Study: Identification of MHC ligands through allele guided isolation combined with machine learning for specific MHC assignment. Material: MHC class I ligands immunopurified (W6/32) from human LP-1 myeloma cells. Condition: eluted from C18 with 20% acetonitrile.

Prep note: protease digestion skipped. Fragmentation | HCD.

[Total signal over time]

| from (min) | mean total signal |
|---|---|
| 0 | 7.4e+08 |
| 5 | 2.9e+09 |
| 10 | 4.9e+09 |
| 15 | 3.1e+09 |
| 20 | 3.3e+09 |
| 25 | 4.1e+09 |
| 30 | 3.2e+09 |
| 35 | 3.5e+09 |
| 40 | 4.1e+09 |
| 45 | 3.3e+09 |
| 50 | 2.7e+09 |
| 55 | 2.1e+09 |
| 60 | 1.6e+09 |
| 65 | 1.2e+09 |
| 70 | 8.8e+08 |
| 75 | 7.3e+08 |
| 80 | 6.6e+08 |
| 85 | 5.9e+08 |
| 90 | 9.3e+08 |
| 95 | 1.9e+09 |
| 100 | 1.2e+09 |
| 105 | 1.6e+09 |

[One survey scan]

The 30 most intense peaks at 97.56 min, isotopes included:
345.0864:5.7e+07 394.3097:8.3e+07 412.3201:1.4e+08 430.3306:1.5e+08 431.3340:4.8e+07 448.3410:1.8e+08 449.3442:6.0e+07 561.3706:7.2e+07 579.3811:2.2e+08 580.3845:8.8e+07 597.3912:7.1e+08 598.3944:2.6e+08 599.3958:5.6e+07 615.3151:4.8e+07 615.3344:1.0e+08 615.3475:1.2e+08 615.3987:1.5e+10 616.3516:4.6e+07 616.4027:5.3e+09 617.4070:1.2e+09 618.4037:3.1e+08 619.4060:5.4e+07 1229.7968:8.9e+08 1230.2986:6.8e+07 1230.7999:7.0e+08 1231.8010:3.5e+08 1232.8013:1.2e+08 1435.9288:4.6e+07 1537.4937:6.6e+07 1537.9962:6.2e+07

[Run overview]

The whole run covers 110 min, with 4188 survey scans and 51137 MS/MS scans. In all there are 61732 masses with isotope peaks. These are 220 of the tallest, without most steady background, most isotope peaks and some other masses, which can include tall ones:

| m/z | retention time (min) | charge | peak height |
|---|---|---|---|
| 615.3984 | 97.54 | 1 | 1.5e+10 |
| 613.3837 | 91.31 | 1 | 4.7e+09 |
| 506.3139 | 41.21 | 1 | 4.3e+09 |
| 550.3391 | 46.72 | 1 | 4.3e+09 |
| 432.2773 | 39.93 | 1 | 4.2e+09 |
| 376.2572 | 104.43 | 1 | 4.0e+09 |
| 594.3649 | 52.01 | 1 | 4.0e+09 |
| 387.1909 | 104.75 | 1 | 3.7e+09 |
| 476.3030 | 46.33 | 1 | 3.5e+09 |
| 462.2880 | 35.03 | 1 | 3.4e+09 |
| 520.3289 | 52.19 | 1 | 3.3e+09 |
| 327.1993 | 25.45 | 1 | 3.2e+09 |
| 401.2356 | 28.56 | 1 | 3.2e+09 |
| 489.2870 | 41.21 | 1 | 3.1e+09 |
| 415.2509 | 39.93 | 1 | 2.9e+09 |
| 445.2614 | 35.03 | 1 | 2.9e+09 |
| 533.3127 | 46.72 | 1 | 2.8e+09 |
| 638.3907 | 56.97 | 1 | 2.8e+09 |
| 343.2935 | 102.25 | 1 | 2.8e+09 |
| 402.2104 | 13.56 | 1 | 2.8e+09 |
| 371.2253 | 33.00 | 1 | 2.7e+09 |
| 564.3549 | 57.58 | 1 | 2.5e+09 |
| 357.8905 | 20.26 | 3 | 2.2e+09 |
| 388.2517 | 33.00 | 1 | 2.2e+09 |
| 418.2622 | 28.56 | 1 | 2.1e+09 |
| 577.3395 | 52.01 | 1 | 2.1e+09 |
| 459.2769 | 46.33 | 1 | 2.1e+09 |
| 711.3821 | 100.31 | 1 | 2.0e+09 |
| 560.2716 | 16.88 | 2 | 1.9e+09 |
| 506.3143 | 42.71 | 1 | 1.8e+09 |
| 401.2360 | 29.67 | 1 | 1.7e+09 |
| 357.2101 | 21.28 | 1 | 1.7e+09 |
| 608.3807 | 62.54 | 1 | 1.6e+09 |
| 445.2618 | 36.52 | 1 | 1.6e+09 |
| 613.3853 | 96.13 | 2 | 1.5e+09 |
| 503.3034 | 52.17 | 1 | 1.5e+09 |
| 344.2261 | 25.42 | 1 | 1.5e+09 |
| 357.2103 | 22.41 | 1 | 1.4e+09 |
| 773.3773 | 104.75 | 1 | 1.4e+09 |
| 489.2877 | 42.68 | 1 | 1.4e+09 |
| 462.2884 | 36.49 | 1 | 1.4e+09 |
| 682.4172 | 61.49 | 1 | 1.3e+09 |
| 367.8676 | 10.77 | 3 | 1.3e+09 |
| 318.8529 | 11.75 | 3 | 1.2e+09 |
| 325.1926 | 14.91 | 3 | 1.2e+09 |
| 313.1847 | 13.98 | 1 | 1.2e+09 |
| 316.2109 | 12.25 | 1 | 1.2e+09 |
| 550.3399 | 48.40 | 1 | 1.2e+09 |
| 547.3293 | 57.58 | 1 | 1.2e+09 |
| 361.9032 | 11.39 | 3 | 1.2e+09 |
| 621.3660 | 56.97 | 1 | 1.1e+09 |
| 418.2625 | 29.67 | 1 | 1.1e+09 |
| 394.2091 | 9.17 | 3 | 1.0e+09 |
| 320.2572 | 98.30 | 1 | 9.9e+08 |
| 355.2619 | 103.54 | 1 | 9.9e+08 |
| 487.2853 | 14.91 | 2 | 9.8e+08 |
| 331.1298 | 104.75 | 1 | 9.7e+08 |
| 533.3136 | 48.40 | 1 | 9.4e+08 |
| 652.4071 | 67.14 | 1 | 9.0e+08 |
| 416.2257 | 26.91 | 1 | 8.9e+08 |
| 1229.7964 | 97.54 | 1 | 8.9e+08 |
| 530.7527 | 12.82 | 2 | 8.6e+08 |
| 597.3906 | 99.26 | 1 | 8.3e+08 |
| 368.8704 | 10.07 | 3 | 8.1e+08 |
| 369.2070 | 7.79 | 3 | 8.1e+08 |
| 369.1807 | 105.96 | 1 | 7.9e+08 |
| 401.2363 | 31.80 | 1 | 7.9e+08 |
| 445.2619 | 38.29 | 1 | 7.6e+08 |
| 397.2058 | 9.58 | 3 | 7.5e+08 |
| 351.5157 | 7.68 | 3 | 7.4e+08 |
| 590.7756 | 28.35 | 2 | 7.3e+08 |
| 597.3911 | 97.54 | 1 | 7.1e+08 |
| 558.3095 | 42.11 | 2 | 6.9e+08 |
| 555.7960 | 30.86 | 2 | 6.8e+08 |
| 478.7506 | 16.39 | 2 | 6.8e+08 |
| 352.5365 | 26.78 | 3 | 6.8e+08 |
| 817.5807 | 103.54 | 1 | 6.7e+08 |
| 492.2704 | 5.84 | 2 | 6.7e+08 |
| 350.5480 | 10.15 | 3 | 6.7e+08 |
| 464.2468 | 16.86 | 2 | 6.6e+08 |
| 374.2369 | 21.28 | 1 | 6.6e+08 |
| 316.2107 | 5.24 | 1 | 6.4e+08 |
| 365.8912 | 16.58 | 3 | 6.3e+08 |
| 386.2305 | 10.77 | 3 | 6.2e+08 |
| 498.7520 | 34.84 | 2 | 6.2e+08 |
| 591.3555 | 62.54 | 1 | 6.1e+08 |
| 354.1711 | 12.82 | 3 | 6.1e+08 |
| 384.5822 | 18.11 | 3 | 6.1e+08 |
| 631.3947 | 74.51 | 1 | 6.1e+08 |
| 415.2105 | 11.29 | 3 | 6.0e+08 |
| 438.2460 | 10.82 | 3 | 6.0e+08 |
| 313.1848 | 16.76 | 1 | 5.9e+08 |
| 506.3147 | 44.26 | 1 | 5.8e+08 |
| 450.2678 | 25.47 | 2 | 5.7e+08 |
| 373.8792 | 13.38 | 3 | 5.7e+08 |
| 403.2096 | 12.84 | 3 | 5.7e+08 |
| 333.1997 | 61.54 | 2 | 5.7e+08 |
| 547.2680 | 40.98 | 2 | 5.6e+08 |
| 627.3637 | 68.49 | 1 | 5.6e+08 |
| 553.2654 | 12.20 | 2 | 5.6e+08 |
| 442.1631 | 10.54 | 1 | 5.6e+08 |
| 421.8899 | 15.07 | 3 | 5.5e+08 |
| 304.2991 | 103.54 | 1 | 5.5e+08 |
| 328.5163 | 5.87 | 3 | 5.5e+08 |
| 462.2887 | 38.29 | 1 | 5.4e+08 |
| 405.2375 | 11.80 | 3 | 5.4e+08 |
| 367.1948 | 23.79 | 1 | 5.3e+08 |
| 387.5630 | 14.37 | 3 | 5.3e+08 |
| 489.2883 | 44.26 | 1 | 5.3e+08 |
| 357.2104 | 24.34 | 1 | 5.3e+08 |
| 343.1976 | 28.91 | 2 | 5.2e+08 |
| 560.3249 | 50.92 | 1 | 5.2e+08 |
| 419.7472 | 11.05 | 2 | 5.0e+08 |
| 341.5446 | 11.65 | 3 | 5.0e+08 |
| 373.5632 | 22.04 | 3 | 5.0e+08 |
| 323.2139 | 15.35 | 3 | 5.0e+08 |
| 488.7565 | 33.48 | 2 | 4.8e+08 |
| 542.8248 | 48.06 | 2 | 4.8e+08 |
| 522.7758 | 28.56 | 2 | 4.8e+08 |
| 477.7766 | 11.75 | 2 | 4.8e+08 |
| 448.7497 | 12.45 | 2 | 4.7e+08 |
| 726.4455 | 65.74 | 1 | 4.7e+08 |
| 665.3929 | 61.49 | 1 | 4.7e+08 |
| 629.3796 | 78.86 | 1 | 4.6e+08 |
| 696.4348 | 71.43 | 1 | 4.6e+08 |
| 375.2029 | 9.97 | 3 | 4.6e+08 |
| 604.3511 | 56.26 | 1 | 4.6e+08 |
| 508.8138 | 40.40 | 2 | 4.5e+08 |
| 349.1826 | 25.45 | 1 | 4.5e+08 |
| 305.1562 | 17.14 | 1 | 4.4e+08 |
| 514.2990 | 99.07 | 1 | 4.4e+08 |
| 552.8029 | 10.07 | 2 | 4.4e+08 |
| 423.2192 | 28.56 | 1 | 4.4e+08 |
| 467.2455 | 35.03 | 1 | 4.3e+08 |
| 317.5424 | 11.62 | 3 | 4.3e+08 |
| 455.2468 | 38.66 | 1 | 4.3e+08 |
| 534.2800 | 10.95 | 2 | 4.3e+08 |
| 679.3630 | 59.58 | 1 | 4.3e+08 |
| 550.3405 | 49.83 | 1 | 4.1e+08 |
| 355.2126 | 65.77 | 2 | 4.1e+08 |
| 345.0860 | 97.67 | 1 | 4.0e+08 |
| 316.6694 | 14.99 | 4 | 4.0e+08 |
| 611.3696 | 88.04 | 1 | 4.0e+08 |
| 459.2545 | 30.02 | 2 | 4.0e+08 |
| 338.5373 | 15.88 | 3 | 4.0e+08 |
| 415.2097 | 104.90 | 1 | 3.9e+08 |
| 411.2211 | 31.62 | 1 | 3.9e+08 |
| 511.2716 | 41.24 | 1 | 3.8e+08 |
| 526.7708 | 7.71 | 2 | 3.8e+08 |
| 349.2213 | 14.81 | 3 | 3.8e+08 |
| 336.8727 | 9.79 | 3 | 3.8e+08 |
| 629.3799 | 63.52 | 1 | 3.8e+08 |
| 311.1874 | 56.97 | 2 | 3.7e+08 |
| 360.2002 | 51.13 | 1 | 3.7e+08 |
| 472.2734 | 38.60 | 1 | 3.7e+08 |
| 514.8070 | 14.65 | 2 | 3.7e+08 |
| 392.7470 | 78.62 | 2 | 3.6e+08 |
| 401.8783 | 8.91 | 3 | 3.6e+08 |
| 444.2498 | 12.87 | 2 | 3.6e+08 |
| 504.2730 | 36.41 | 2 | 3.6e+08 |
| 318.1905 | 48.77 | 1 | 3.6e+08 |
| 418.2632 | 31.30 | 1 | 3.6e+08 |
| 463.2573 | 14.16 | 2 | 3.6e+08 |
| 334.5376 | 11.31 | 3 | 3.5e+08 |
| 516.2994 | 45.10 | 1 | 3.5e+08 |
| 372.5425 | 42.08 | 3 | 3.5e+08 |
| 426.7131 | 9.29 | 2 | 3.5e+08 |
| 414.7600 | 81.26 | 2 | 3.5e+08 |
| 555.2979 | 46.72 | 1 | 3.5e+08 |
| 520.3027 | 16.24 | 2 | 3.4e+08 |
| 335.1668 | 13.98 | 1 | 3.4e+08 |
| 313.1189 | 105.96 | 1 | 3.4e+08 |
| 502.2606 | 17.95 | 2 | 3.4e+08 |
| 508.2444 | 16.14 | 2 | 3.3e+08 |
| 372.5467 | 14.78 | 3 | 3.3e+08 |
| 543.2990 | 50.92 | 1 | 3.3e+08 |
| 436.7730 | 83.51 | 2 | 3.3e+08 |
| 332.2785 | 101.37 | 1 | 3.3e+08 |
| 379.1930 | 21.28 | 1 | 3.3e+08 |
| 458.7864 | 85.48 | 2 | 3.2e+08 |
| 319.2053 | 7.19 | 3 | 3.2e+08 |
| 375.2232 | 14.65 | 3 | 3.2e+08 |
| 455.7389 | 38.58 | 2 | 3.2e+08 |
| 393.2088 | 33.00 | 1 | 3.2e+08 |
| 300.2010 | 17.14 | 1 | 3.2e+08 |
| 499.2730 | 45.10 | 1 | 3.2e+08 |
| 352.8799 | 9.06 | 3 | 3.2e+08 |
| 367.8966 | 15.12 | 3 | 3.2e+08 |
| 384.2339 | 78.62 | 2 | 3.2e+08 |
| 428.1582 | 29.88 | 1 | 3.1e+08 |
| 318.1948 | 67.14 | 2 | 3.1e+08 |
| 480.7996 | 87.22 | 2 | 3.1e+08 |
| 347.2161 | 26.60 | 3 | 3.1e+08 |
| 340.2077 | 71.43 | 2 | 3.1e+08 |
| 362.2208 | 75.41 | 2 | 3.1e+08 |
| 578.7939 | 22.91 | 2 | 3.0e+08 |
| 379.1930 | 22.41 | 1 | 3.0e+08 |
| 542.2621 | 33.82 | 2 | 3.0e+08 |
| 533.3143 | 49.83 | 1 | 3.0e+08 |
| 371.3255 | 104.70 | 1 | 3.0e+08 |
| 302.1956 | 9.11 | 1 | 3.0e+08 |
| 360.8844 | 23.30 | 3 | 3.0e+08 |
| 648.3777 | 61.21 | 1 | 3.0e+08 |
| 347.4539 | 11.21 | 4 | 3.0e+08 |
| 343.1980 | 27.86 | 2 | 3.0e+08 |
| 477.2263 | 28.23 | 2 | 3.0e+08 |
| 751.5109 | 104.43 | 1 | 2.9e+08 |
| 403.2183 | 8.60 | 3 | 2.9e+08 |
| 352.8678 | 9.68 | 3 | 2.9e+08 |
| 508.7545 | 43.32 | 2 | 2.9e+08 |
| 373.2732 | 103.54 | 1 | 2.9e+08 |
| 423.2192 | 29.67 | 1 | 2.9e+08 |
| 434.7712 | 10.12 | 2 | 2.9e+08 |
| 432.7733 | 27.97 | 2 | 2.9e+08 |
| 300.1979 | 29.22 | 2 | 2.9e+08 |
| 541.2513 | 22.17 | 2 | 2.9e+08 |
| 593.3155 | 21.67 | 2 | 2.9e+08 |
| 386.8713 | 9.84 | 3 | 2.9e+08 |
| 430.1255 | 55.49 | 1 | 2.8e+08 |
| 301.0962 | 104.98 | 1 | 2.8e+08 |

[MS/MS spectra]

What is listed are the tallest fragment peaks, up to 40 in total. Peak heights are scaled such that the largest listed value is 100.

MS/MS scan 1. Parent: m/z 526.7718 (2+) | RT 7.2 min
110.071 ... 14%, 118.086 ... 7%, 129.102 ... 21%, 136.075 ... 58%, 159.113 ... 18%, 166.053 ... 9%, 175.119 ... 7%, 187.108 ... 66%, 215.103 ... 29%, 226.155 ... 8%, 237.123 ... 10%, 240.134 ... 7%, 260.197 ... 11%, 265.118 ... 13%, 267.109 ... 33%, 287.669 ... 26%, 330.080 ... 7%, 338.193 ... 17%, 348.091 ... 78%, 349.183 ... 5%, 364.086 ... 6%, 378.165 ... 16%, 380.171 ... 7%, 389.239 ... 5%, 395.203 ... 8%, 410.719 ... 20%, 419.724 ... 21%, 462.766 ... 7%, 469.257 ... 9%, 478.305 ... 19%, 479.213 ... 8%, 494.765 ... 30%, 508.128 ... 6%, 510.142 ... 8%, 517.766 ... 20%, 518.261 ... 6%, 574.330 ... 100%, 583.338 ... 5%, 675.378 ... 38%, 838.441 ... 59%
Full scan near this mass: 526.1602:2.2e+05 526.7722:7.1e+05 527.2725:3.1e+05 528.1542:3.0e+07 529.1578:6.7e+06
Marked peaks:
574.330: y5
187.108: a2
838.441: y7
136.075: immonium Y
675.378: y6
215.103: b2
287.669: y5^2+
419.724: y7^2+
517.766: precursor-H2O^2+
410.719: y7-H2O^2+
338.193: y6^2+
378.165: b3
265.118: YT internal
237.123: YT-CO internal
469.257: y8^2+
226.155: PK internal
479.213: b4
175.119: y1
518.261: precursor-NH3^2+
349.183: y3
Sequences that fit:
1. DVYTPKSSR, confident, 99%

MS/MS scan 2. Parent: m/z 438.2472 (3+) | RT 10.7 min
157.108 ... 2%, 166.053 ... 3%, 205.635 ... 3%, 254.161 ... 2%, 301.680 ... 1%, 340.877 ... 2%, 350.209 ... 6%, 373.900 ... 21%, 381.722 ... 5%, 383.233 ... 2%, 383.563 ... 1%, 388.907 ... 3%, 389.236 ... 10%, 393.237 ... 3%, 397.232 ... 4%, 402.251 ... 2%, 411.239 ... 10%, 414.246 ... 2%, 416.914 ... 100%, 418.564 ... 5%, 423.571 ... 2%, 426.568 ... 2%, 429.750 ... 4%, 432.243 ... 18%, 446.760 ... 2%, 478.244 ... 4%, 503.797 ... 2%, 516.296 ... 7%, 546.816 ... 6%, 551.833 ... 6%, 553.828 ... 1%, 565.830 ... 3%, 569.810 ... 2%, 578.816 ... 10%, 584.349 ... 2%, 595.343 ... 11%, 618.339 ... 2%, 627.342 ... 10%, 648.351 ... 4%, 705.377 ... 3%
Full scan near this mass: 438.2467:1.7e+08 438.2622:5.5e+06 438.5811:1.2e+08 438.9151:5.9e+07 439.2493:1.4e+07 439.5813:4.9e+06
Marked peaks:
416.914: precursor-CH4SO^3+
432.243: precursor-H2O^3+
578.816: y11^2+
516.296: b10-NH3^2+
546.816: y11-CH4SO^2+
478.244: y4
648.351: y6
166.053: y1
565.830: b11-NH3^2+
205.635: b3^2+
393.237: b3-NH3
705.377: b7-NH3
584.349: y6-CH4SO
254.161: b2
446.760: b9^2+
414.246: y4-CH4SO
569.810: y11-H2O^2+
Sequences that fit:
1. RPRPGTGLGRVM[Oxidation], confident, 99%

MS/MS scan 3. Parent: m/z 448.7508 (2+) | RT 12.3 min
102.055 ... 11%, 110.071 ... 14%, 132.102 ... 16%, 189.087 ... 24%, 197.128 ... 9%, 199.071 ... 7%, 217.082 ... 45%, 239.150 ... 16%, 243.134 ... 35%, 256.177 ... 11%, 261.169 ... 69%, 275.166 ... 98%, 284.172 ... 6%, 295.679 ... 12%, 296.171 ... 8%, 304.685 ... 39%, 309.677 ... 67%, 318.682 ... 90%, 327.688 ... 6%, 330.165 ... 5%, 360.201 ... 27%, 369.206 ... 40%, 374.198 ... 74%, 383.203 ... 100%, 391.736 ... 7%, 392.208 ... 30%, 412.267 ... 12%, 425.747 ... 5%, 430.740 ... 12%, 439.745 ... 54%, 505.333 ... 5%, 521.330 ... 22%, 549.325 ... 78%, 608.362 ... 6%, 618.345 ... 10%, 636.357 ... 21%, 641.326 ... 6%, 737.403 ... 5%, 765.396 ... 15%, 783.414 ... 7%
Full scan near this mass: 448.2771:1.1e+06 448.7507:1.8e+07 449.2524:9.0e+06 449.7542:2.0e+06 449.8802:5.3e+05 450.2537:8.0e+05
Marked peaks:
383.203: b7^2+
275.166: b5^2+
318.682: b6^2+
549.325: b5
374.198: b7-H2O^2+
309.677: b6-H2O^2+
439.745: precursor-H2O^2+
217.082: SE internal
243.134: y2-H2O
189.087: SE-CO internal
521.330: a5
636.357: b6
239.150: b2-NH3
132.102: y1
765.396: b7
110.071: immonium H
412.267: b4
256.177: b2
102.055: immonium E
618.345: b6-H2O
199.071: SE-H2O internal
641.326: y6
608.362: a6
737.403: a7
330.165: y3-H2O
Sequences that fit:
1. VRVGHSEL, confident, 99%

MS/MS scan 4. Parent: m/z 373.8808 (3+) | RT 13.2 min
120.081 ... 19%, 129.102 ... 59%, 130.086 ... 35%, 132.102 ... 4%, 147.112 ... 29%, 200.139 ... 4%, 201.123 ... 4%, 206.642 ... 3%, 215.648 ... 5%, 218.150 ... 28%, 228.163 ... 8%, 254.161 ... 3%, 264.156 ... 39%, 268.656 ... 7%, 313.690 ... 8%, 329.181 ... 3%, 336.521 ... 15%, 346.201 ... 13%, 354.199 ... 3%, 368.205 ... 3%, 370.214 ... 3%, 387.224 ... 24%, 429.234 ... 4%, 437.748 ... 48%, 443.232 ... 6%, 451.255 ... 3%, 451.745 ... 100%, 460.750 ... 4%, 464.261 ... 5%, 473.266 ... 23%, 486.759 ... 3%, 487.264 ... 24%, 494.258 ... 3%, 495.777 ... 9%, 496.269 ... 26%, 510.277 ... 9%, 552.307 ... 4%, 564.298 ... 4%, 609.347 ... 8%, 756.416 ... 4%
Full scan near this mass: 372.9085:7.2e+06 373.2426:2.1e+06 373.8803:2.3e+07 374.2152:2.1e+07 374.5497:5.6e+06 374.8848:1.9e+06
Marked peaks:
451.745: b7^2+
129.102: y1-H2O
264.156: b4^2+
130.086: y1-NH3
147.112: y1
218.150: y2
387.224: b6^2+
487.264: b8^2+
120.081: b2-NH3^2+
510.277: b4-NH3
609.347: b5-NH3
313.690: b5^2+
443.232: b7-NH3^2+
756.416: b6-NH3
200.139: y2-H2O
201.123: y2-NH3
494.258: y4
206.642: b3^2+
368.205: precursor-NH3^3+
329.181: y3-H2O
Sequences that fit:
1. RVRDVFEAK, confident, 99%

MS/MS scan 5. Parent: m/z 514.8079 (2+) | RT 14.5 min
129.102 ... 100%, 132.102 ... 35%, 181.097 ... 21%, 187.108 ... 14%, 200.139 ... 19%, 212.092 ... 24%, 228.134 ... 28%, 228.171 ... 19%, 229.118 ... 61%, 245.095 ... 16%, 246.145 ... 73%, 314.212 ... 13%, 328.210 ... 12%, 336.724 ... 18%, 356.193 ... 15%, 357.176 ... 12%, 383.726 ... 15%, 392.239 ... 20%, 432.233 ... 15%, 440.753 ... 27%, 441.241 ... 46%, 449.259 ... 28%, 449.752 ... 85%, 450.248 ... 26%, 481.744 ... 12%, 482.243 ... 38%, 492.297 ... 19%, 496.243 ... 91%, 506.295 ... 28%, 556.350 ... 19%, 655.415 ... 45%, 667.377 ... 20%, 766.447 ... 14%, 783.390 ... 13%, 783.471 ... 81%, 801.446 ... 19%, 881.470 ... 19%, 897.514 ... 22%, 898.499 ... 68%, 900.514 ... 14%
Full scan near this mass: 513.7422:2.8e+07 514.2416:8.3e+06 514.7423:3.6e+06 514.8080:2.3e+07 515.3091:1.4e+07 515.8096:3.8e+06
Marked peaks:
783.471: b7
246.145: y2
229.118: y2-NH3
655.415: b6
132.102: y1
449.259: b8^2+
228.134: y2-H2O
506.295: precursor-NH3^2+
897.514: b8
392.239: b7^2+
228.171: b2
801.446: y7
200.139: KA internal
556.350: b5
383.726: b7-NH3^2+
356.193: y3-H2O
900.514: y8
766.447: b7-NH3
357.176: y3-NH3
328.210: b6^2+
Sequences that fit:
1. KVKAEVQNL, confident, 98%

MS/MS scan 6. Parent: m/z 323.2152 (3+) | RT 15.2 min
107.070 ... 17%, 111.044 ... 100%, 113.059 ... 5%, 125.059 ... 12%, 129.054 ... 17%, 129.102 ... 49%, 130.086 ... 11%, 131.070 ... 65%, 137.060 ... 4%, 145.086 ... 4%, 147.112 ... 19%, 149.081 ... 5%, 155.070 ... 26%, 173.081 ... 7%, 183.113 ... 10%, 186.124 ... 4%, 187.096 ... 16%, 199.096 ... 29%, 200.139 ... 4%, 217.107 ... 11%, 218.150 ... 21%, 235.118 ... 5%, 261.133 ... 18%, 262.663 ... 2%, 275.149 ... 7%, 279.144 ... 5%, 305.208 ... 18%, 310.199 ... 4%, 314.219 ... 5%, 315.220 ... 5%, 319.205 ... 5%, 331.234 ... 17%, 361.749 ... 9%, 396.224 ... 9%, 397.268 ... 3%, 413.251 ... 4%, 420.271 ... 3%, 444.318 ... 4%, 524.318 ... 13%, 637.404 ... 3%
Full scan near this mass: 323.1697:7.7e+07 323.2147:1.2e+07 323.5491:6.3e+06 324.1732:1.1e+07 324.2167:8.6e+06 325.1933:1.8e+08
Marked peaks:
129.102: y1-H2O
218.150: y2
147.112: y1
331.234: y3
524.318: b5
130.086: y1-NH3
183.113: a2
396.224: b4
315.220: y6^2+
319.205: b6^2+
314.219: KGK internal
444.318: y4
310.199: b6-H2O^2+
200.139: y2-H2O
637.404: b6
262.663: b5^2+
Sequences that fit:
1. [Gln->pyro-Glu]-QVKGKILAK, confident, 99%

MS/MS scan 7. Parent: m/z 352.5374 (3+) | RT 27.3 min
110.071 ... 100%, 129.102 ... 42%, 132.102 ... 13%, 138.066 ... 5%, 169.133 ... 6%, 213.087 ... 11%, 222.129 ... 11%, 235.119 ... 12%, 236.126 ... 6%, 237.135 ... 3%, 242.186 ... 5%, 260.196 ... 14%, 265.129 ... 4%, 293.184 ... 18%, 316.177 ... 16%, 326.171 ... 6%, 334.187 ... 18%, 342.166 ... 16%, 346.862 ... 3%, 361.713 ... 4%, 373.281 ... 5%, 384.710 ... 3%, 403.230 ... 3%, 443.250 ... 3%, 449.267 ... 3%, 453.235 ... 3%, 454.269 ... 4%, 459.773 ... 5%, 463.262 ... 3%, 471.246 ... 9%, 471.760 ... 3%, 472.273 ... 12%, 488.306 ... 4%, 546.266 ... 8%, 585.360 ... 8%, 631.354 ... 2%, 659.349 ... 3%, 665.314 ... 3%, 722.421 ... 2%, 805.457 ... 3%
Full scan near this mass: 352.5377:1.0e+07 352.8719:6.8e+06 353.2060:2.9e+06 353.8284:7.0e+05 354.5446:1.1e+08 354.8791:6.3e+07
Marked peaks:
110.071: immonium H
334.187: b3
293.184: y5^2+
316.177: b3-H2O
342.166: b6^2+
260.196: y2
132.102: y1
235.119: b2
213.087: PD internal
471.246: b4
585.360: y5
546.266: PVHPD internal
326.171: PDI internal
236.126: b4^2+
373.281: y3
459.773: y8^2+
242.186: y2-H2O
488.306: y4
454.269: PDIK internal
361.713: y6^2+
659.349: PVHPDI internal
346.862: precursor-NH3^3+
665.314: b6-H2O
453.235: b4-H2O
443.250: a4
237.135: VH internal
722.421: y6
Sequences that fit:
1. HPVHPDIKL, confident, 99%

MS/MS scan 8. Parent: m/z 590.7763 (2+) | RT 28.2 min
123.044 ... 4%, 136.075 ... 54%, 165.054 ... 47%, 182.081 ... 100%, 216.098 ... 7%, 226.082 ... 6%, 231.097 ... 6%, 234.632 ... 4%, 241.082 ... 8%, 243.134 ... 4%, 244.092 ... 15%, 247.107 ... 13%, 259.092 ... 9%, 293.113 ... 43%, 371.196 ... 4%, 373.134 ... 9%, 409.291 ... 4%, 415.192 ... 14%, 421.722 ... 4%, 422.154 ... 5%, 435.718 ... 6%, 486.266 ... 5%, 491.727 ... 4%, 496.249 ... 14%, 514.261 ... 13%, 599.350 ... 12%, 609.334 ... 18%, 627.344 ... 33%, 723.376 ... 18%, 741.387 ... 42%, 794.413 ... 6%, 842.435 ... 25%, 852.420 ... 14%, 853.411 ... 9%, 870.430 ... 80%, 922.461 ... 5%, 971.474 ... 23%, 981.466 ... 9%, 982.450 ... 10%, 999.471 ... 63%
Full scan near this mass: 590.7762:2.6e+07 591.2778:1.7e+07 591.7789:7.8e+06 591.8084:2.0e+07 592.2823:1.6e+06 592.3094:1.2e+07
Marked peaks:
182.081: y1
870.430: b7
999.471: b8
136.075: immonium Y
293.113: y2-H2O
741.387: b6
627.344: b5
842.435: a7
971.474: a8
609.334: b5-H2O
723.376: b6-H2O
244.092: NE internal
852.420: b7-H2O
415.192: b3
496.249: b4-H2O
514.261: b4
599.350: a5
982.450: b8-NH3
981.466: b8-H2O
259.092: b2
853.411: b7-NH3
373.134: NEE internal
241.082: b2-H2O
216.098: NE-CO internal
231.097: a2
226.082: NE-H2O internal
435.718: b7^2+
486.266: a4
922.461: y7
422.154: y3-H2O
371.196: b6^2+
491.727: b8-NH3^2+
Sequences that fit:
1. EERVINEEY, confident, 99%

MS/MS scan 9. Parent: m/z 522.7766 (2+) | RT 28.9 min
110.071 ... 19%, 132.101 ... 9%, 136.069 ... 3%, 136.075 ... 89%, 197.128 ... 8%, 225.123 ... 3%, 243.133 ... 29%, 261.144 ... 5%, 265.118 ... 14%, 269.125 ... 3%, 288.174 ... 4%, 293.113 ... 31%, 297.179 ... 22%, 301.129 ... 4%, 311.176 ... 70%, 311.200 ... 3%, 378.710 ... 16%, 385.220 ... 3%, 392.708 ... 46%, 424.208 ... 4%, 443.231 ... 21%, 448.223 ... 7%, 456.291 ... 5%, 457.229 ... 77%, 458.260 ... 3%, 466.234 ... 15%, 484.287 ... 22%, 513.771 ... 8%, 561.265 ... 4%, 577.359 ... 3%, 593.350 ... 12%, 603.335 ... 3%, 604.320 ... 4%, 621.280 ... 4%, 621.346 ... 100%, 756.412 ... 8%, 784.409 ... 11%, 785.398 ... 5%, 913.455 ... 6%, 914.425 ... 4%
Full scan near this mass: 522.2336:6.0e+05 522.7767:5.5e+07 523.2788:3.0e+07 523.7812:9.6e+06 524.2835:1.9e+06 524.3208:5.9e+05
Marked peaks:
621.346: b5
136.075: immonium Y
457.229: b7^2+
311.176: b5^2+
392.708: b6^2+
293.113: YE internal
243.133: y2-H2O
484.287: b4
110.071: immonium H
265.118: YE-CO internal
593.350: a5
784.409: b6
132.101: y1
756.412: a6
513.771: precursor-H2O^2+
448.223: b7-H2O^2+
913.455: b7
456.291: a4
261.144: y2
301.129: HY internal
424.208: y3
561.265: y4
604.320: b5-NH3
603.335: b5-H2O
458.260: y7^2+
385.220: b3
269.125: b2-NH3
Sequences that fit:
1. ERVVHYEI, confident, 99%

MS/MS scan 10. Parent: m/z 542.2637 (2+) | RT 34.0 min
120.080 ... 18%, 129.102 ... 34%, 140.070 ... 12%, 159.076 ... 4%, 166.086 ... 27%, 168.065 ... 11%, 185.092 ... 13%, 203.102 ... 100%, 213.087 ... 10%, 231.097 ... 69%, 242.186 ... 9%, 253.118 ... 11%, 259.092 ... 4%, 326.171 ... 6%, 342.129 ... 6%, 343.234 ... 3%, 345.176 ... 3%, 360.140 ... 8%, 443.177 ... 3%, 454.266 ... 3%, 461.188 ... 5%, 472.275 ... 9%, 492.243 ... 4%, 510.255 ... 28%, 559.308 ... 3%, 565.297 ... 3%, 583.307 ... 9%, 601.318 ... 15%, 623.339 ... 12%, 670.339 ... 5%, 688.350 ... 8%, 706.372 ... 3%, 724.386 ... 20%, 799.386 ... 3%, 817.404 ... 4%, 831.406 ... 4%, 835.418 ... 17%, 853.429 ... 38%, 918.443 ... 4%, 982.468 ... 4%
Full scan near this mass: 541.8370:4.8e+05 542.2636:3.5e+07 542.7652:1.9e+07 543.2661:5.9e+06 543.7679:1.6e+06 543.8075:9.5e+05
Marked peaks:
203.102: a2
231.097: b2
853.429: y7
510.255: y4
166.086: y1
724.386: y6
120.080: immonium F
835.418: y7-H2O
623.339: y5
253.118: y2
213.087: b2-H2O
472.275: ETLK internal
242.186: LK internal
360.140: b3
342.129: b3-H2O
461.188: b4
982.468: y8
918.443: b8
831.406: b7
259.092: EE internal
492.243: y4-H2O
443.177: b4-H2O
343.234: TLK internal
345.176: KES internal
706.372: y6-H2O
Sequences that fit:
1. TEETLKESF, confident, 99%

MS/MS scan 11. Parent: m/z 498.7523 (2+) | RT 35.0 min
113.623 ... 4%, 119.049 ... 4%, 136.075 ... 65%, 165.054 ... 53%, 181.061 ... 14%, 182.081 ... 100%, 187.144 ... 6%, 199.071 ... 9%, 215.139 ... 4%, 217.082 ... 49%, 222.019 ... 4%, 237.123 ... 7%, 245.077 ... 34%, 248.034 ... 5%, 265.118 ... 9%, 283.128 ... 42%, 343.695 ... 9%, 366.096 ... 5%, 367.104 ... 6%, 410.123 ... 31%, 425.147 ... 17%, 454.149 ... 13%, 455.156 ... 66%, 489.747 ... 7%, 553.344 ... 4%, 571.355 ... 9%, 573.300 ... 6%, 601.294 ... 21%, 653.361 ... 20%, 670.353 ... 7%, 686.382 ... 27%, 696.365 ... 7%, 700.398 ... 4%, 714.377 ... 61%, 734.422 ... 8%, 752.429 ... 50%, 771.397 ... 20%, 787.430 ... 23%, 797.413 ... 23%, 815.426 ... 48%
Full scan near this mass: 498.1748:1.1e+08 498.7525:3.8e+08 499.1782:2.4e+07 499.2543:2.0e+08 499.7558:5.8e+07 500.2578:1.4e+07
Marked peaks:
182.081: y1
136.075: immonium Y
714.377: b6
752.429: y6
217.082: a2
815.426: b7
283.128: y2
245.077: b2
686.382: a6
797.413: b7-H2O
787.430: a7
601.294: b5
653.361: y5
265.118: y2-H2O
734.422: y6-H2O
489.747: precursor-H2O^2+
696.365: b6-H2O
573.300: a5
187.144: TL-CO internal
215.139: TL internal
Sequences that fit:
1. DEVRTLTY, confident, 99%

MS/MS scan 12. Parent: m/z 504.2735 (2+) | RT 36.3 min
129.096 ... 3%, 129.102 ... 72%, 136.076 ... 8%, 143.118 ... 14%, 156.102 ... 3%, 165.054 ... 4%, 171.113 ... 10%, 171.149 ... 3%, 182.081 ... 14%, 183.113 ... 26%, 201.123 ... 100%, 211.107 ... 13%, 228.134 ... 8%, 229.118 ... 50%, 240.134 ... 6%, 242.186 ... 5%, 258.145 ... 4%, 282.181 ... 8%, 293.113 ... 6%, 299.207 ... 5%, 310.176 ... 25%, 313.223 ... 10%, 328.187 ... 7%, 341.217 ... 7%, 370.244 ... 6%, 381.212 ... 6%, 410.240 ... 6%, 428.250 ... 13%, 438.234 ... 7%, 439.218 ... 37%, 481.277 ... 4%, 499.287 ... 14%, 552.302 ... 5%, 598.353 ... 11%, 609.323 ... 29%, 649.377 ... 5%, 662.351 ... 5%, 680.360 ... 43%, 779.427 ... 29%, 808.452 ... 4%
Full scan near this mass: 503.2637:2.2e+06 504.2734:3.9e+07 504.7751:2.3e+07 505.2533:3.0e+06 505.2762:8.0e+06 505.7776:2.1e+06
Marked peaks:
201.123: a2
229.118: b2
680.360: y6
439.218: y3
609.323: y5
779.427: y7
310.176: b3-H2O
143.118: VA-CO internal
182.081: y1
428.250: GIKE internal
211.107: b2-H2O
171.113: VA internal
228.134: VAG internal
136.076: immonium Y
328.187: b3
438.234: b5-H2O
341.217: VAGI internal
370.244: AGIK internal
381.212: b4-H2O
293.113: y2-H2O
240.134: KE-H2O internal
242.186: IK internal
552.302: y4
662.351: y6-H2O
299.207: GIK internal
808.452: b8-H2O
258.145: KE internal
Sequences that fit:
1. EVVAGIKEY, confident, 99%

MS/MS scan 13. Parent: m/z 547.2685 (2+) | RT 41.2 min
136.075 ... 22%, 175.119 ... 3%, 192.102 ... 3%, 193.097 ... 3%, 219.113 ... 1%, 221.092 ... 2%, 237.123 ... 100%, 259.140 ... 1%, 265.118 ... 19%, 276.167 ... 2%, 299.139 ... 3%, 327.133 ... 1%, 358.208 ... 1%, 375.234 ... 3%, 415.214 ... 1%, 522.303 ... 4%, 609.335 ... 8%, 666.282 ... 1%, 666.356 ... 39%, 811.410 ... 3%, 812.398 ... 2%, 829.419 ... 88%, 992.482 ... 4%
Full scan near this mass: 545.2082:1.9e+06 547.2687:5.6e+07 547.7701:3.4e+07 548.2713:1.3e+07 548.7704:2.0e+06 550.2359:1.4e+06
Marked peaks:
237.123: a2
829.419: y7
666.356: y6
136.075: immonium Y
265.118: b2
609.335: y5
522.303: y4
992.482: y8
299.139: YY-CO internal
175.119: y1
193.097: YG-CO internal
375.234: y3
811.410: y7-H2O
812.398: y7-NH3
221.092: YG internal
276.167: y2
327.133: YY internal
259.140: y2-NH3
358.208: y3-NH3
415.214: y7^2+
Sequences that fit:
1. TYYGSFVTR, confident, 99%

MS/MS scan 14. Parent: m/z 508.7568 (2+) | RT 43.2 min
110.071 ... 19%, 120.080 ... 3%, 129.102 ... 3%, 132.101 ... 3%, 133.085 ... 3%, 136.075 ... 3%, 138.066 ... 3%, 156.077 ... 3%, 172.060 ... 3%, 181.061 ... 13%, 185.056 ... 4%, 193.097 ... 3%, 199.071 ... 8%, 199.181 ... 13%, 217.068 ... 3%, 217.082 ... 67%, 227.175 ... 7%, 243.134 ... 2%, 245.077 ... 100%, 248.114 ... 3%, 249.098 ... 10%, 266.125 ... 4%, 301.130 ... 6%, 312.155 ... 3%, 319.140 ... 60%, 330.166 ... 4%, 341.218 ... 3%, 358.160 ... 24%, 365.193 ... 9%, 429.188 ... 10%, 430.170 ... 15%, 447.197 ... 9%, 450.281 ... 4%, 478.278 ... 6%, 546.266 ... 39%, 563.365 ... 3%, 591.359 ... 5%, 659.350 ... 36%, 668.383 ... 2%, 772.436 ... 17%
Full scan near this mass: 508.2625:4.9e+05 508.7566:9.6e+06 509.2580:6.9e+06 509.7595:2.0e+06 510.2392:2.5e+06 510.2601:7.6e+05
Marked peaks:
245.077: b2
217.082: a2
319.140: y2
546.266: y4
659.350: y5
358.160: b3
110.071: immonium H
772.436: y6
430.170: y3-NH3
199.181: LI-CO internal
429.188: y3-H2O
365.193: VQH internal
447.197: y3
227.175: LI internal
301.130: y2-H2O
478.278: IVQH internal
266.125: QH internal
330.166: a3
341.218: IVQ internal
136.075: immonium Y
243.134: EL internal
Sequences that fit:
1. DELIVQHY, confident, 99%

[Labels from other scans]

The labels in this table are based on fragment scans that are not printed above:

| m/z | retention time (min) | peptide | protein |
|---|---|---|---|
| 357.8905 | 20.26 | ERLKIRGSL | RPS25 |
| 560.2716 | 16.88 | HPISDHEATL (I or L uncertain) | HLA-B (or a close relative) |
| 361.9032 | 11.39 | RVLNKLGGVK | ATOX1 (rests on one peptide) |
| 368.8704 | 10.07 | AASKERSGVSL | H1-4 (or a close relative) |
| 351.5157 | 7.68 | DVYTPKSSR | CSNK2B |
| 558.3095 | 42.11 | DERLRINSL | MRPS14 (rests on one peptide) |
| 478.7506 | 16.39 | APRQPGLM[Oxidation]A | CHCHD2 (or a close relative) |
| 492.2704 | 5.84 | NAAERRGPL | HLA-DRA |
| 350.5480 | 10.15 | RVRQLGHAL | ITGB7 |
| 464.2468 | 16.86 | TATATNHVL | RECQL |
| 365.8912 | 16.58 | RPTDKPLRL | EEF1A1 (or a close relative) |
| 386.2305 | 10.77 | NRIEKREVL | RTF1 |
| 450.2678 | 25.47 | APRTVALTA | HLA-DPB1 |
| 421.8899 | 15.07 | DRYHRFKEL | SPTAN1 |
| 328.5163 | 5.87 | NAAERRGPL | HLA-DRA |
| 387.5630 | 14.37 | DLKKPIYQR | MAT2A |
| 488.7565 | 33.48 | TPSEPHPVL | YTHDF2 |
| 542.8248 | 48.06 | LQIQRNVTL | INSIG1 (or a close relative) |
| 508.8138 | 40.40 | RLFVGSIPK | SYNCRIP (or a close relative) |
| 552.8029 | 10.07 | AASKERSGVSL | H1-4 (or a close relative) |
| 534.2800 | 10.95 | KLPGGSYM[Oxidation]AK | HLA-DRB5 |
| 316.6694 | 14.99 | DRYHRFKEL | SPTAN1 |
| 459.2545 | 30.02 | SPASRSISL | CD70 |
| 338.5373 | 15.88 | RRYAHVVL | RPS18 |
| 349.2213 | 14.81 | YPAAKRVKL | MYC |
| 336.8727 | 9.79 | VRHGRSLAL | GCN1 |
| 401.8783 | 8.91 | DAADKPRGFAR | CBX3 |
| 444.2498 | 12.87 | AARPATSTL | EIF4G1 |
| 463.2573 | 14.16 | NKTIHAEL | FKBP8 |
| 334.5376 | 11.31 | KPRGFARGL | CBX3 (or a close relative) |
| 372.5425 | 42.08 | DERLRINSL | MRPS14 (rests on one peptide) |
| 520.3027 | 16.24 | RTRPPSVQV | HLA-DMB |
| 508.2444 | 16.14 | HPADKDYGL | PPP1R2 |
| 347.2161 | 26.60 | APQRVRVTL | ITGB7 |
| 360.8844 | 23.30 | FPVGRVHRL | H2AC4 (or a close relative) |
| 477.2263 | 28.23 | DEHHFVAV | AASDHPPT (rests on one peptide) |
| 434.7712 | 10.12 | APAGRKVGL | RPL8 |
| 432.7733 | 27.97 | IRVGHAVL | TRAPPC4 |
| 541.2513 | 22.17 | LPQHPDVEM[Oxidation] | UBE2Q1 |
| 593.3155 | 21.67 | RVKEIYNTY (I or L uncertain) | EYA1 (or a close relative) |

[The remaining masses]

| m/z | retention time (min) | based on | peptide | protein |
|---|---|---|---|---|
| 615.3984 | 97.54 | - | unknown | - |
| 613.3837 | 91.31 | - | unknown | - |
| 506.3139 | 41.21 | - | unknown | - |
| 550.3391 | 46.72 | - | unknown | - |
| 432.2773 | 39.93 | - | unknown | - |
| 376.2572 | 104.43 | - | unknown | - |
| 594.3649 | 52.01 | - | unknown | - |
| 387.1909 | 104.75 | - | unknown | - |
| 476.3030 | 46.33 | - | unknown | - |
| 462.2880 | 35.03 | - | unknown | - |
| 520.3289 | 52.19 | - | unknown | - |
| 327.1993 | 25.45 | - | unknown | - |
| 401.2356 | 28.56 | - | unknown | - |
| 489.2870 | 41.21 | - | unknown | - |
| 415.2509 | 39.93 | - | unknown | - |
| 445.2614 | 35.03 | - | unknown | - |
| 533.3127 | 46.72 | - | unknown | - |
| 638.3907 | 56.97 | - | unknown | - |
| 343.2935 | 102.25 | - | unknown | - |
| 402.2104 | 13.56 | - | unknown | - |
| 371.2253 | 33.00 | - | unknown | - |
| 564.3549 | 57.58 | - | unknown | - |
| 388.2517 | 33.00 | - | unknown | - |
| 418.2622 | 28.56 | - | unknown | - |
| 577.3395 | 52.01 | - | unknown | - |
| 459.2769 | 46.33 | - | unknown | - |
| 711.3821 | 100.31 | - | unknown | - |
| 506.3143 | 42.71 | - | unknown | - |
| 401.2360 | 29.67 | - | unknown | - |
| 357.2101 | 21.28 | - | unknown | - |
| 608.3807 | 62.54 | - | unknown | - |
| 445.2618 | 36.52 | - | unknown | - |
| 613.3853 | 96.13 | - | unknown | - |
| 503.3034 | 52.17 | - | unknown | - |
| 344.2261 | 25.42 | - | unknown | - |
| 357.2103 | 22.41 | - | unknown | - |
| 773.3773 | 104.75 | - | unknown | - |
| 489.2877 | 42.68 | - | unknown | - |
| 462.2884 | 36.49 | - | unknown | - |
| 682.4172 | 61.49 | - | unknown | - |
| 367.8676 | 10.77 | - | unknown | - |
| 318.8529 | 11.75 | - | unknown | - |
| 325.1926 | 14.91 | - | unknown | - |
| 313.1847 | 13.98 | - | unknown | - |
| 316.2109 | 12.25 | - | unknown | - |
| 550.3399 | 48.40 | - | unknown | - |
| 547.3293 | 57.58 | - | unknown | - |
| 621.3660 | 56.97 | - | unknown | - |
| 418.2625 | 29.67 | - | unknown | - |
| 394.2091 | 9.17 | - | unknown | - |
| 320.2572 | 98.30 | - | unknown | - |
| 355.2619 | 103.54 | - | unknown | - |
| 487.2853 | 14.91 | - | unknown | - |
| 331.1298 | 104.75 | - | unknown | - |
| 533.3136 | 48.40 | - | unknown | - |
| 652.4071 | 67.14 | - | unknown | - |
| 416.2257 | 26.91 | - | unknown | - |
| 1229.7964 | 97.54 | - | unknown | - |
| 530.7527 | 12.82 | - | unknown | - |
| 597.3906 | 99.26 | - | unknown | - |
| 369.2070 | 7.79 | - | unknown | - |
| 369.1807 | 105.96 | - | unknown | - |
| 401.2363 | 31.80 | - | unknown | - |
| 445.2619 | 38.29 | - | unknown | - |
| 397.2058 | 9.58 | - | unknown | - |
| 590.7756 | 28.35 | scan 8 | EERVINEEY | RBBP4 (or a close relative) |
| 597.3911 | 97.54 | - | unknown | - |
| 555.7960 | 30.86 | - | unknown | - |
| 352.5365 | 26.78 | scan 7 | HPVHPDIKL | PIAS1 |
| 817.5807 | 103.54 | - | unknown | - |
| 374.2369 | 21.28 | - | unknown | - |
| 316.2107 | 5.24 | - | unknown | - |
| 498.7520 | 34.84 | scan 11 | DEVRTLTY | PRMT1 (or a close relative) |
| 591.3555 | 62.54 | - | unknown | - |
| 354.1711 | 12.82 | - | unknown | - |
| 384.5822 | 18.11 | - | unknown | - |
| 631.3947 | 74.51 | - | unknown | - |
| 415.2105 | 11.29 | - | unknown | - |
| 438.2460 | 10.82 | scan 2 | RPRPGTGLGRVM[Oxidation] | TMED9 |
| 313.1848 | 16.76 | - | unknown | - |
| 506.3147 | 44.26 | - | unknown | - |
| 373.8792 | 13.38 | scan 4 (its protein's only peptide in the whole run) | RVRDVFEAK | IMPDH2 (rests on one peptide) |
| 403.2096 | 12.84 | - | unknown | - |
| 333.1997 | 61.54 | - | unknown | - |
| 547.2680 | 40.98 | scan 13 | TYYGSFVTR | EIF3H |
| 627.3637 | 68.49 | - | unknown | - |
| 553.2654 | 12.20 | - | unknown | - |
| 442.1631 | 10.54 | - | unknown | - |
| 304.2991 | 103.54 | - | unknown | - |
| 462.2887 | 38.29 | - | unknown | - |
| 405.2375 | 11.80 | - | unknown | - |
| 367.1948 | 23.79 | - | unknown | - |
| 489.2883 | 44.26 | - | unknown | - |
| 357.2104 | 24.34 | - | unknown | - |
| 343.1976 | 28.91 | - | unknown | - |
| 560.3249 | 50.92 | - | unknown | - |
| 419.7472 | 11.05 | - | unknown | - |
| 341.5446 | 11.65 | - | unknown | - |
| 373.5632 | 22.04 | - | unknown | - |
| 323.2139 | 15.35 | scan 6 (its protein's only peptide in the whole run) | [Gln->pyro-Glu]-QVKGKILAK | RPL21 (rests on one peptide) |
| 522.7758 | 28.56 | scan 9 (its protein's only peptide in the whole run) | ERVVHYEI | NDUFB8 (rests on one peptide) |
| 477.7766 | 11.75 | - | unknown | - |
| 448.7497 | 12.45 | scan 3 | VRVGHSEL | ATP6V1A |
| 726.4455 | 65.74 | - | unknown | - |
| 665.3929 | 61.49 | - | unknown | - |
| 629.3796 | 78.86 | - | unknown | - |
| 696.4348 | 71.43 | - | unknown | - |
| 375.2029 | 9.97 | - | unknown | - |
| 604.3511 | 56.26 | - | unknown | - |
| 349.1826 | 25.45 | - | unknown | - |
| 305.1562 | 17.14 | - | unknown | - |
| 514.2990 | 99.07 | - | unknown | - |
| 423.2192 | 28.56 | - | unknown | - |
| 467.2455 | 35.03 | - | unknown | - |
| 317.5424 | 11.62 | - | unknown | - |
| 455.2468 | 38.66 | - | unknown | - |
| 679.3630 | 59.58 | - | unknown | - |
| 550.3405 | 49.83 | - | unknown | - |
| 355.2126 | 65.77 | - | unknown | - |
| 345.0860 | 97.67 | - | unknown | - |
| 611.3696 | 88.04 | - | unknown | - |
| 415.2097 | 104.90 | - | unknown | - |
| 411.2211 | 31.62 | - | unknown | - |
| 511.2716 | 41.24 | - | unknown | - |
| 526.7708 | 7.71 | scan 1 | DVYTPKSSR | CSNK2B |
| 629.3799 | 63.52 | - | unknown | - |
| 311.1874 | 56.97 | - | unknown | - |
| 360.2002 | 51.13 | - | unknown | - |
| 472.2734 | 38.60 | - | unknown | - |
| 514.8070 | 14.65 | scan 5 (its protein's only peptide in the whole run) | KVKAEVQNL | CTNNA1 (or a close relative) (rests on one peptide) |
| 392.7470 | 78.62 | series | probably a PEG-type polymer or detergent, in a series 44.026 Da apart in neutral mass | - |
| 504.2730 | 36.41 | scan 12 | EVVAGIKEY | MORF4L2 (or a close relative) |
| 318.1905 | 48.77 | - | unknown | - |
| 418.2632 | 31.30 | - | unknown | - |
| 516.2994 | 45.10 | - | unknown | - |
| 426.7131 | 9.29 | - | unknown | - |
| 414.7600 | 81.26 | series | probably a PEG-type polymer or detergent, in a series 44.026 Da apart in neutral mass | - |
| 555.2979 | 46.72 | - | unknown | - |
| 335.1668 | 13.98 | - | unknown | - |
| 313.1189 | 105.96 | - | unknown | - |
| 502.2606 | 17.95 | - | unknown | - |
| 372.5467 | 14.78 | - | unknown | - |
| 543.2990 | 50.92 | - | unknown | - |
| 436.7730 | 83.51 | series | probably a PEG-type polymer or detergent, in a series 44.026 Da apart in neutral mass | - |
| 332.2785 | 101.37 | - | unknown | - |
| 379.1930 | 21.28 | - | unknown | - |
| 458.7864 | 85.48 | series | probably a PEG-type polymer or detergent, in a series 44.026 Da apart in neutral mass | - |
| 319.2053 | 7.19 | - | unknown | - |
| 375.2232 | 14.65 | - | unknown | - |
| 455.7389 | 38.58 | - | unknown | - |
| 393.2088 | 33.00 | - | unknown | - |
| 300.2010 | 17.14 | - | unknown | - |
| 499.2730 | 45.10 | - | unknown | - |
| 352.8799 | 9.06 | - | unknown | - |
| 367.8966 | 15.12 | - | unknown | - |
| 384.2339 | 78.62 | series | probably a PEG-type polymer or detergent, in a series 44.026 Da apart in neutral mass | - |
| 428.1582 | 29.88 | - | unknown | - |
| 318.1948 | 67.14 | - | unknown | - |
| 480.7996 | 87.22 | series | probably a PEG-type polymer or detergent, in a series 44.026 Da apart in neutral mass | - |
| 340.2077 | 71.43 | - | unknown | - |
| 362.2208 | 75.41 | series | probably a PEG-type polymer or detergent, in a series 44.026 Da apart in neutral mass | - |
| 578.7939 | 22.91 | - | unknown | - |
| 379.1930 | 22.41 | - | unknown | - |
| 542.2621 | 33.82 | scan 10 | TEETLKESF | NCL |
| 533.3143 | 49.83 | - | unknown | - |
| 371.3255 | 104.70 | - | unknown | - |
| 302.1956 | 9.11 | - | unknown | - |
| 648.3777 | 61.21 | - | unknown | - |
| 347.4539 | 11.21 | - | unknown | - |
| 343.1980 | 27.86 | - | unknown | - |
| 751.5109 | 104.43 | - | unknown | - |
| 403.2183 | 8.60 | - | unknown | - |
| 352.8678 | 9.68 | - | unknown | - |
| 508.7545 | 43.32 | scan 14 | DELIVQHY | EXOC4 |
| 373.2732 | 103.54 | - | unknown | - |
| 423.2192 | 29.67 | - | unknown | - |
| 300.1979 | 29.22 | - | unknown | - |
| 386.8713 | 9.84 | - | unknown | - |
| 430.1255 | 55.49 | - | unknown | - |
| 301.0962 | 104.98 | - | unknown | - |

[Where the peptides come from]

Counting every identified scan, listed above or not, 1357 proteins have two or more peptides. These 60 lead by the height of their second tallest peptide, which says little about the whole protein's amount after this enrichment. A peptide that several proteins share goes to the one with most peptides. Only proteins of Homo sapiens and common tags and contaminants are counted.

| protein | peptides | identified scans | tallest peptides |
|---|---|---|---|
| Chromobox protein homolog 3 (CBX3, Q13185) | 3 | 4 | 3.6e+08 3.5e+08 3.5e+07 |
| Integrin beta-7 (ITGB7, P26010) | 10 | 12 | 6.7e+08 3.1e+08 6.5e+07 |
| HLA class I histocompatibility antigen, B alpha chain (HLA-B, P01889) | 13 | 29 | 1.9e+09 2.6e+08 4.9e+07 |
| Coatomer subunit gamma-1 (COPG1, Q9Y678) | 8 | 12 | 3.2e+08 2.1e+08 3.1e+07 |
| Protein arginine N-methyltransferase 1 (PRMT1, Q99873) | 3 | 5 | 6.2e+08 1.9e+08 3.3e+06 |
| Endoplasmin (HSP90B1, P14625) | 4 | 5 | 1.7e+08 1.7e+08 1.8e+06 |
| Collagen alpha-1(VI) chain (COL6A1, P12109) | 11 | 14 | 1.9e+08 1.6e+08 1.1e+08 |
| Fatty acid synthase (FASN, P49327) | 15 | 22 | 2.3e+08 1.4e+08 4.5e+07 |
| HLA class II histocompatibility antigen, DP beta 1 chain (HLA-DPB1, P04440) | 3 | 3 | 5.7e+08 1.2e+08 9.8e+05 |
| DNA-dependent protein kinase catalytic subunit (PRKDC, P78527) | 17 | 20 | 1.9e+08 1.1e+08 2.9e+07 |
| Cytoplasmic FMR1-interacting protein 1 (CYFIP1, Q7L576) | 4 | 4 | 2.3e+08 1.0e+08 3.4e+06 |
| Eukaryotic translation initiation factor 3 subunit H (EIF3H, O15372) | 2 | 5 | 5.6e+08 9.9e+07 |
| Fermitin family homolog 3 (FERMT3, Q86UX7) | 2 | 5 | 1.4e+08 9.9e+07 |
| Large ribosomal subunit protein uL2 (RPL8, P62917) | 4 | 5 | 2.9e+08 9.2e+07 6.8e+06 |
| HLA class II histocompatibility antigen, DR alpha chain (HLA-DRA, P01903) | 13 | 15 | 5.5e+08 9.1e+07 2.0e+07 |
| Casein kinase II subunit beta (CSNK2B, P67870) | 4 | 8 | 7.4e+08 9.1e+07 1.2e+07 |
| Protein OS-9 (OS9, Q13438) | 2 | 3 | 1.1e+08 9.0e+07 |
| Septin-7 (SEPTIN7, Q16181) | 6 | 11 | 1.4e+08 8.7e+07 3.8e+07 |
| Microtubule-associated protein 4 (MAP4, P27816) | 4 | 4 | 2.2e+08 8.1e+07 6.3e+07 |
| Nuclear factor of activated T-cells, cytoplasmic 1 (NFATC1, O95644) | 3 | 4 | 1.6e+08 8.1e+07 1.2e+07 |
| Nuclear mitotic apparatus protein 1 (NUMA1, Q14980) | 6 | 6 | 8.0e+07 7.9e+07 4.2e+07 |
| Heat shock protein HSP 90-beta (HSP90AB1, P08238) | 14 | 18 | 1.2e+08 7.8e+07 3.1e+07 |
| T-complex protein 1 subunit theta (CCT8, P50990) | 2 | 5 | 1.7e+08 7.3e+07 |
| General transcription factor II-I (GTF2I, P78347) | 3 | 7 | 4.8e+08 6.9e+07 6.6e+06 |
| Myc proto-oncogene protein (MYC, P01106) | 4 | 11 | 3.8e+08 6.8e+07 3.9e+07 |
| Large ribosomal subunit protein eL13 (RPL13, P26373) | 5 | 8 | 8.4e+07 6.6e+07 7.3e+06 |
| Mediator of RNA polymerase II transcription subunit 12 (MED12, Q93074) | 4 | 4 | 2.5e+08 6.6e+07 4.3e+06 |
| ATP-dependent RNA helicase DDX19A (DDX19A, Q9NUU7) (or a close relative) | 4 | 7 | 6.7e+07 6.5e+07 0 |
| Dolichyl-diphosphooligosaccharide--protein glycosyltransferase subunit 1 (RPN1, P04843) | 6 | 6 | 9.9e+07 6.3e+07 1.0e+07 |
| Protein phosphatase inhibitor 2 (PPP1R2, P41236) | 6 | 10 | 3.3e+08 6.0e+07 3.4e+07 |
| Protein PRRC2C (PRRC2C, Q9Y520) | 16 | 23 | 8.4e+07 5.9e+07 5.0e+07 |
| Nicotinamide phosphoribosyltransferase (NAMPT, P43490) | 3 | 5 | 1.9e+08 5.9e+07 6.7e+06 |
| DNA-directed RNA polymerases I and III subunit RPAC1 (POLR1C, O15160) | 3 | 6 | 2.3e+08 5.8e+07 7.1e+06 |
| MOB kinase activator 1A (MOB1A, Q9H8S9) (or a close relative) | 2 | 3 | 1.1e+08 5.7e+07 |
| Nucleolar transcription factor 1 (UBTF, P17480) | 2 | 3 | 6.1e+07 5.3e+07 |
| Cofilin-1 (CFL1, P23528) | 13 | 15 | 7.0e+07 4.7e+07 1.1e+07 |
| Runt-related transcription factor 2 (RUNX2, Q13950) | 5 | 6 | 4.8e+07 4.7e+07 4.7e+06 |
| T-complex protein 1 subunit alpha (TCP1, P17987) | 4 | 6 | 4.8e+07 4.7e+07 4.3e+07 |
| Pre-mRNA-splicing factor ATP-dependent RNA helicase PRP16 (DHX38, Q92620) | 4 | 6 | 5.6e+07 4.6e+07 2.4e+07 |
| Sterol regulatory element-binding protein 2 (SREBF2, Q12772) | 6 | 7 | 1.5e+08 4.5e+07 1.4e+07 |
| Heterogeneous nuclear ribonucleoprotein M (HNRNPM, P52272) | 5 | 6 | 1.8e+08 4.5e+07 3.6e+06 |
| CD70 antigen (CD70, P32970) | 3 | 5 | 4.0e+08 4.5e+07 2.6e+06 |
| Phosphoglycerate mutase 1 (PGAM1, P18669) | 4 | 4 | 1.8e+08 4.5e+07 2.3e+07 |
| Heterogeneous nuclear ribonucleoprotein K (HNRNPK, P61978) | 3 | 4 | 1.6e+08 4.5e+07 2.5e+07 |
| Isoleucine--tRNA ligase, cytoplasmic (IARS1, P41252) | 3 | 3 | 8.2e+07 4.5e+07 9.9e+06 |
| Endophilin-B1 (SH3GLB1, Q9Y371) | 7 | 7 | 4.5e+07 4.4e+07 3.0e+07 |
| DNA replication licensing factor MCM6 (MCM6, Q14566) | 7 | 7 | 1.9e+08 4.4e+07 2.0e+07 |
| Cytoskeleton-associated protein 5 (CKAP5, Q14008) | 4 | 6 | 6.2e+07 4.4e+07 4.9e+06 |
| Actin, cytoplasmic 2 (ACTG1, P63261) (or a close relative) | 21 | 24 | 2.4e+08 4.3e+07 2.4e+07 |
| E3 ubiquitin-protein ligase RNF213 (RNF213, Q63HN8) | 8 | 9 | 6.3e+07 4.3e+07 1.4e+07 |
| Histone H2A type 1-B/E (H2AC4, P04908) (or a close relative) | 5 | 7 | 3.0e+08 4.2e+07 6.2e+06 |
| Nipped-B-like protein (NIPBL, Q6KC79) | 5 | 6 | 4.4e+07 4.2e+07 2.6e+06 |
| Long-chain-fatty-acid--CoA ligase 4 (ACSL4, O60488) | 4 | 6 | 8.8e+07 4.2e+07 6.6e+06 |
| Pre-mRNA-processing-splicing factor 8 (PRPF8, Q6P2Q9) | 14 | 20 | 4.4e+07 4.1e+07 2.1e+07 |
| Ubiquitin-like modifier-activating enzyme 1 (UBA1, P22314) | 5 | 8 | 8.2e+07 4.0e+07 8.0e+06 |
| LIM domain and actin-binding protein 1 (LIMA1, Q9UHB6) | 3 | 4 | 6.2e+07 4.0e+07 3.5e+06 |
| Ribosome biogenesis protein NOP53 (NOP53, Q9NZM5) | 4 | 5 | 6.2e+07 3.9e+07 4.4e+06 |
| Proteasome subunit beta type-10 (PSMB10, P40306) | 3 | 7 | 9.2e+07 3.8e+07 1.7e+06 |
| Histone deacetylase 1 (HDAC1, Q13547) | 5 | 5 | 9.4e+07 3.8e+07 2.6e+07 |
| Ankyrin repeat domain-containing protein 17 (ANKRD17, O75179) | 3 | 4 | 1.4e+08 3.8e+07 3.2e+06 |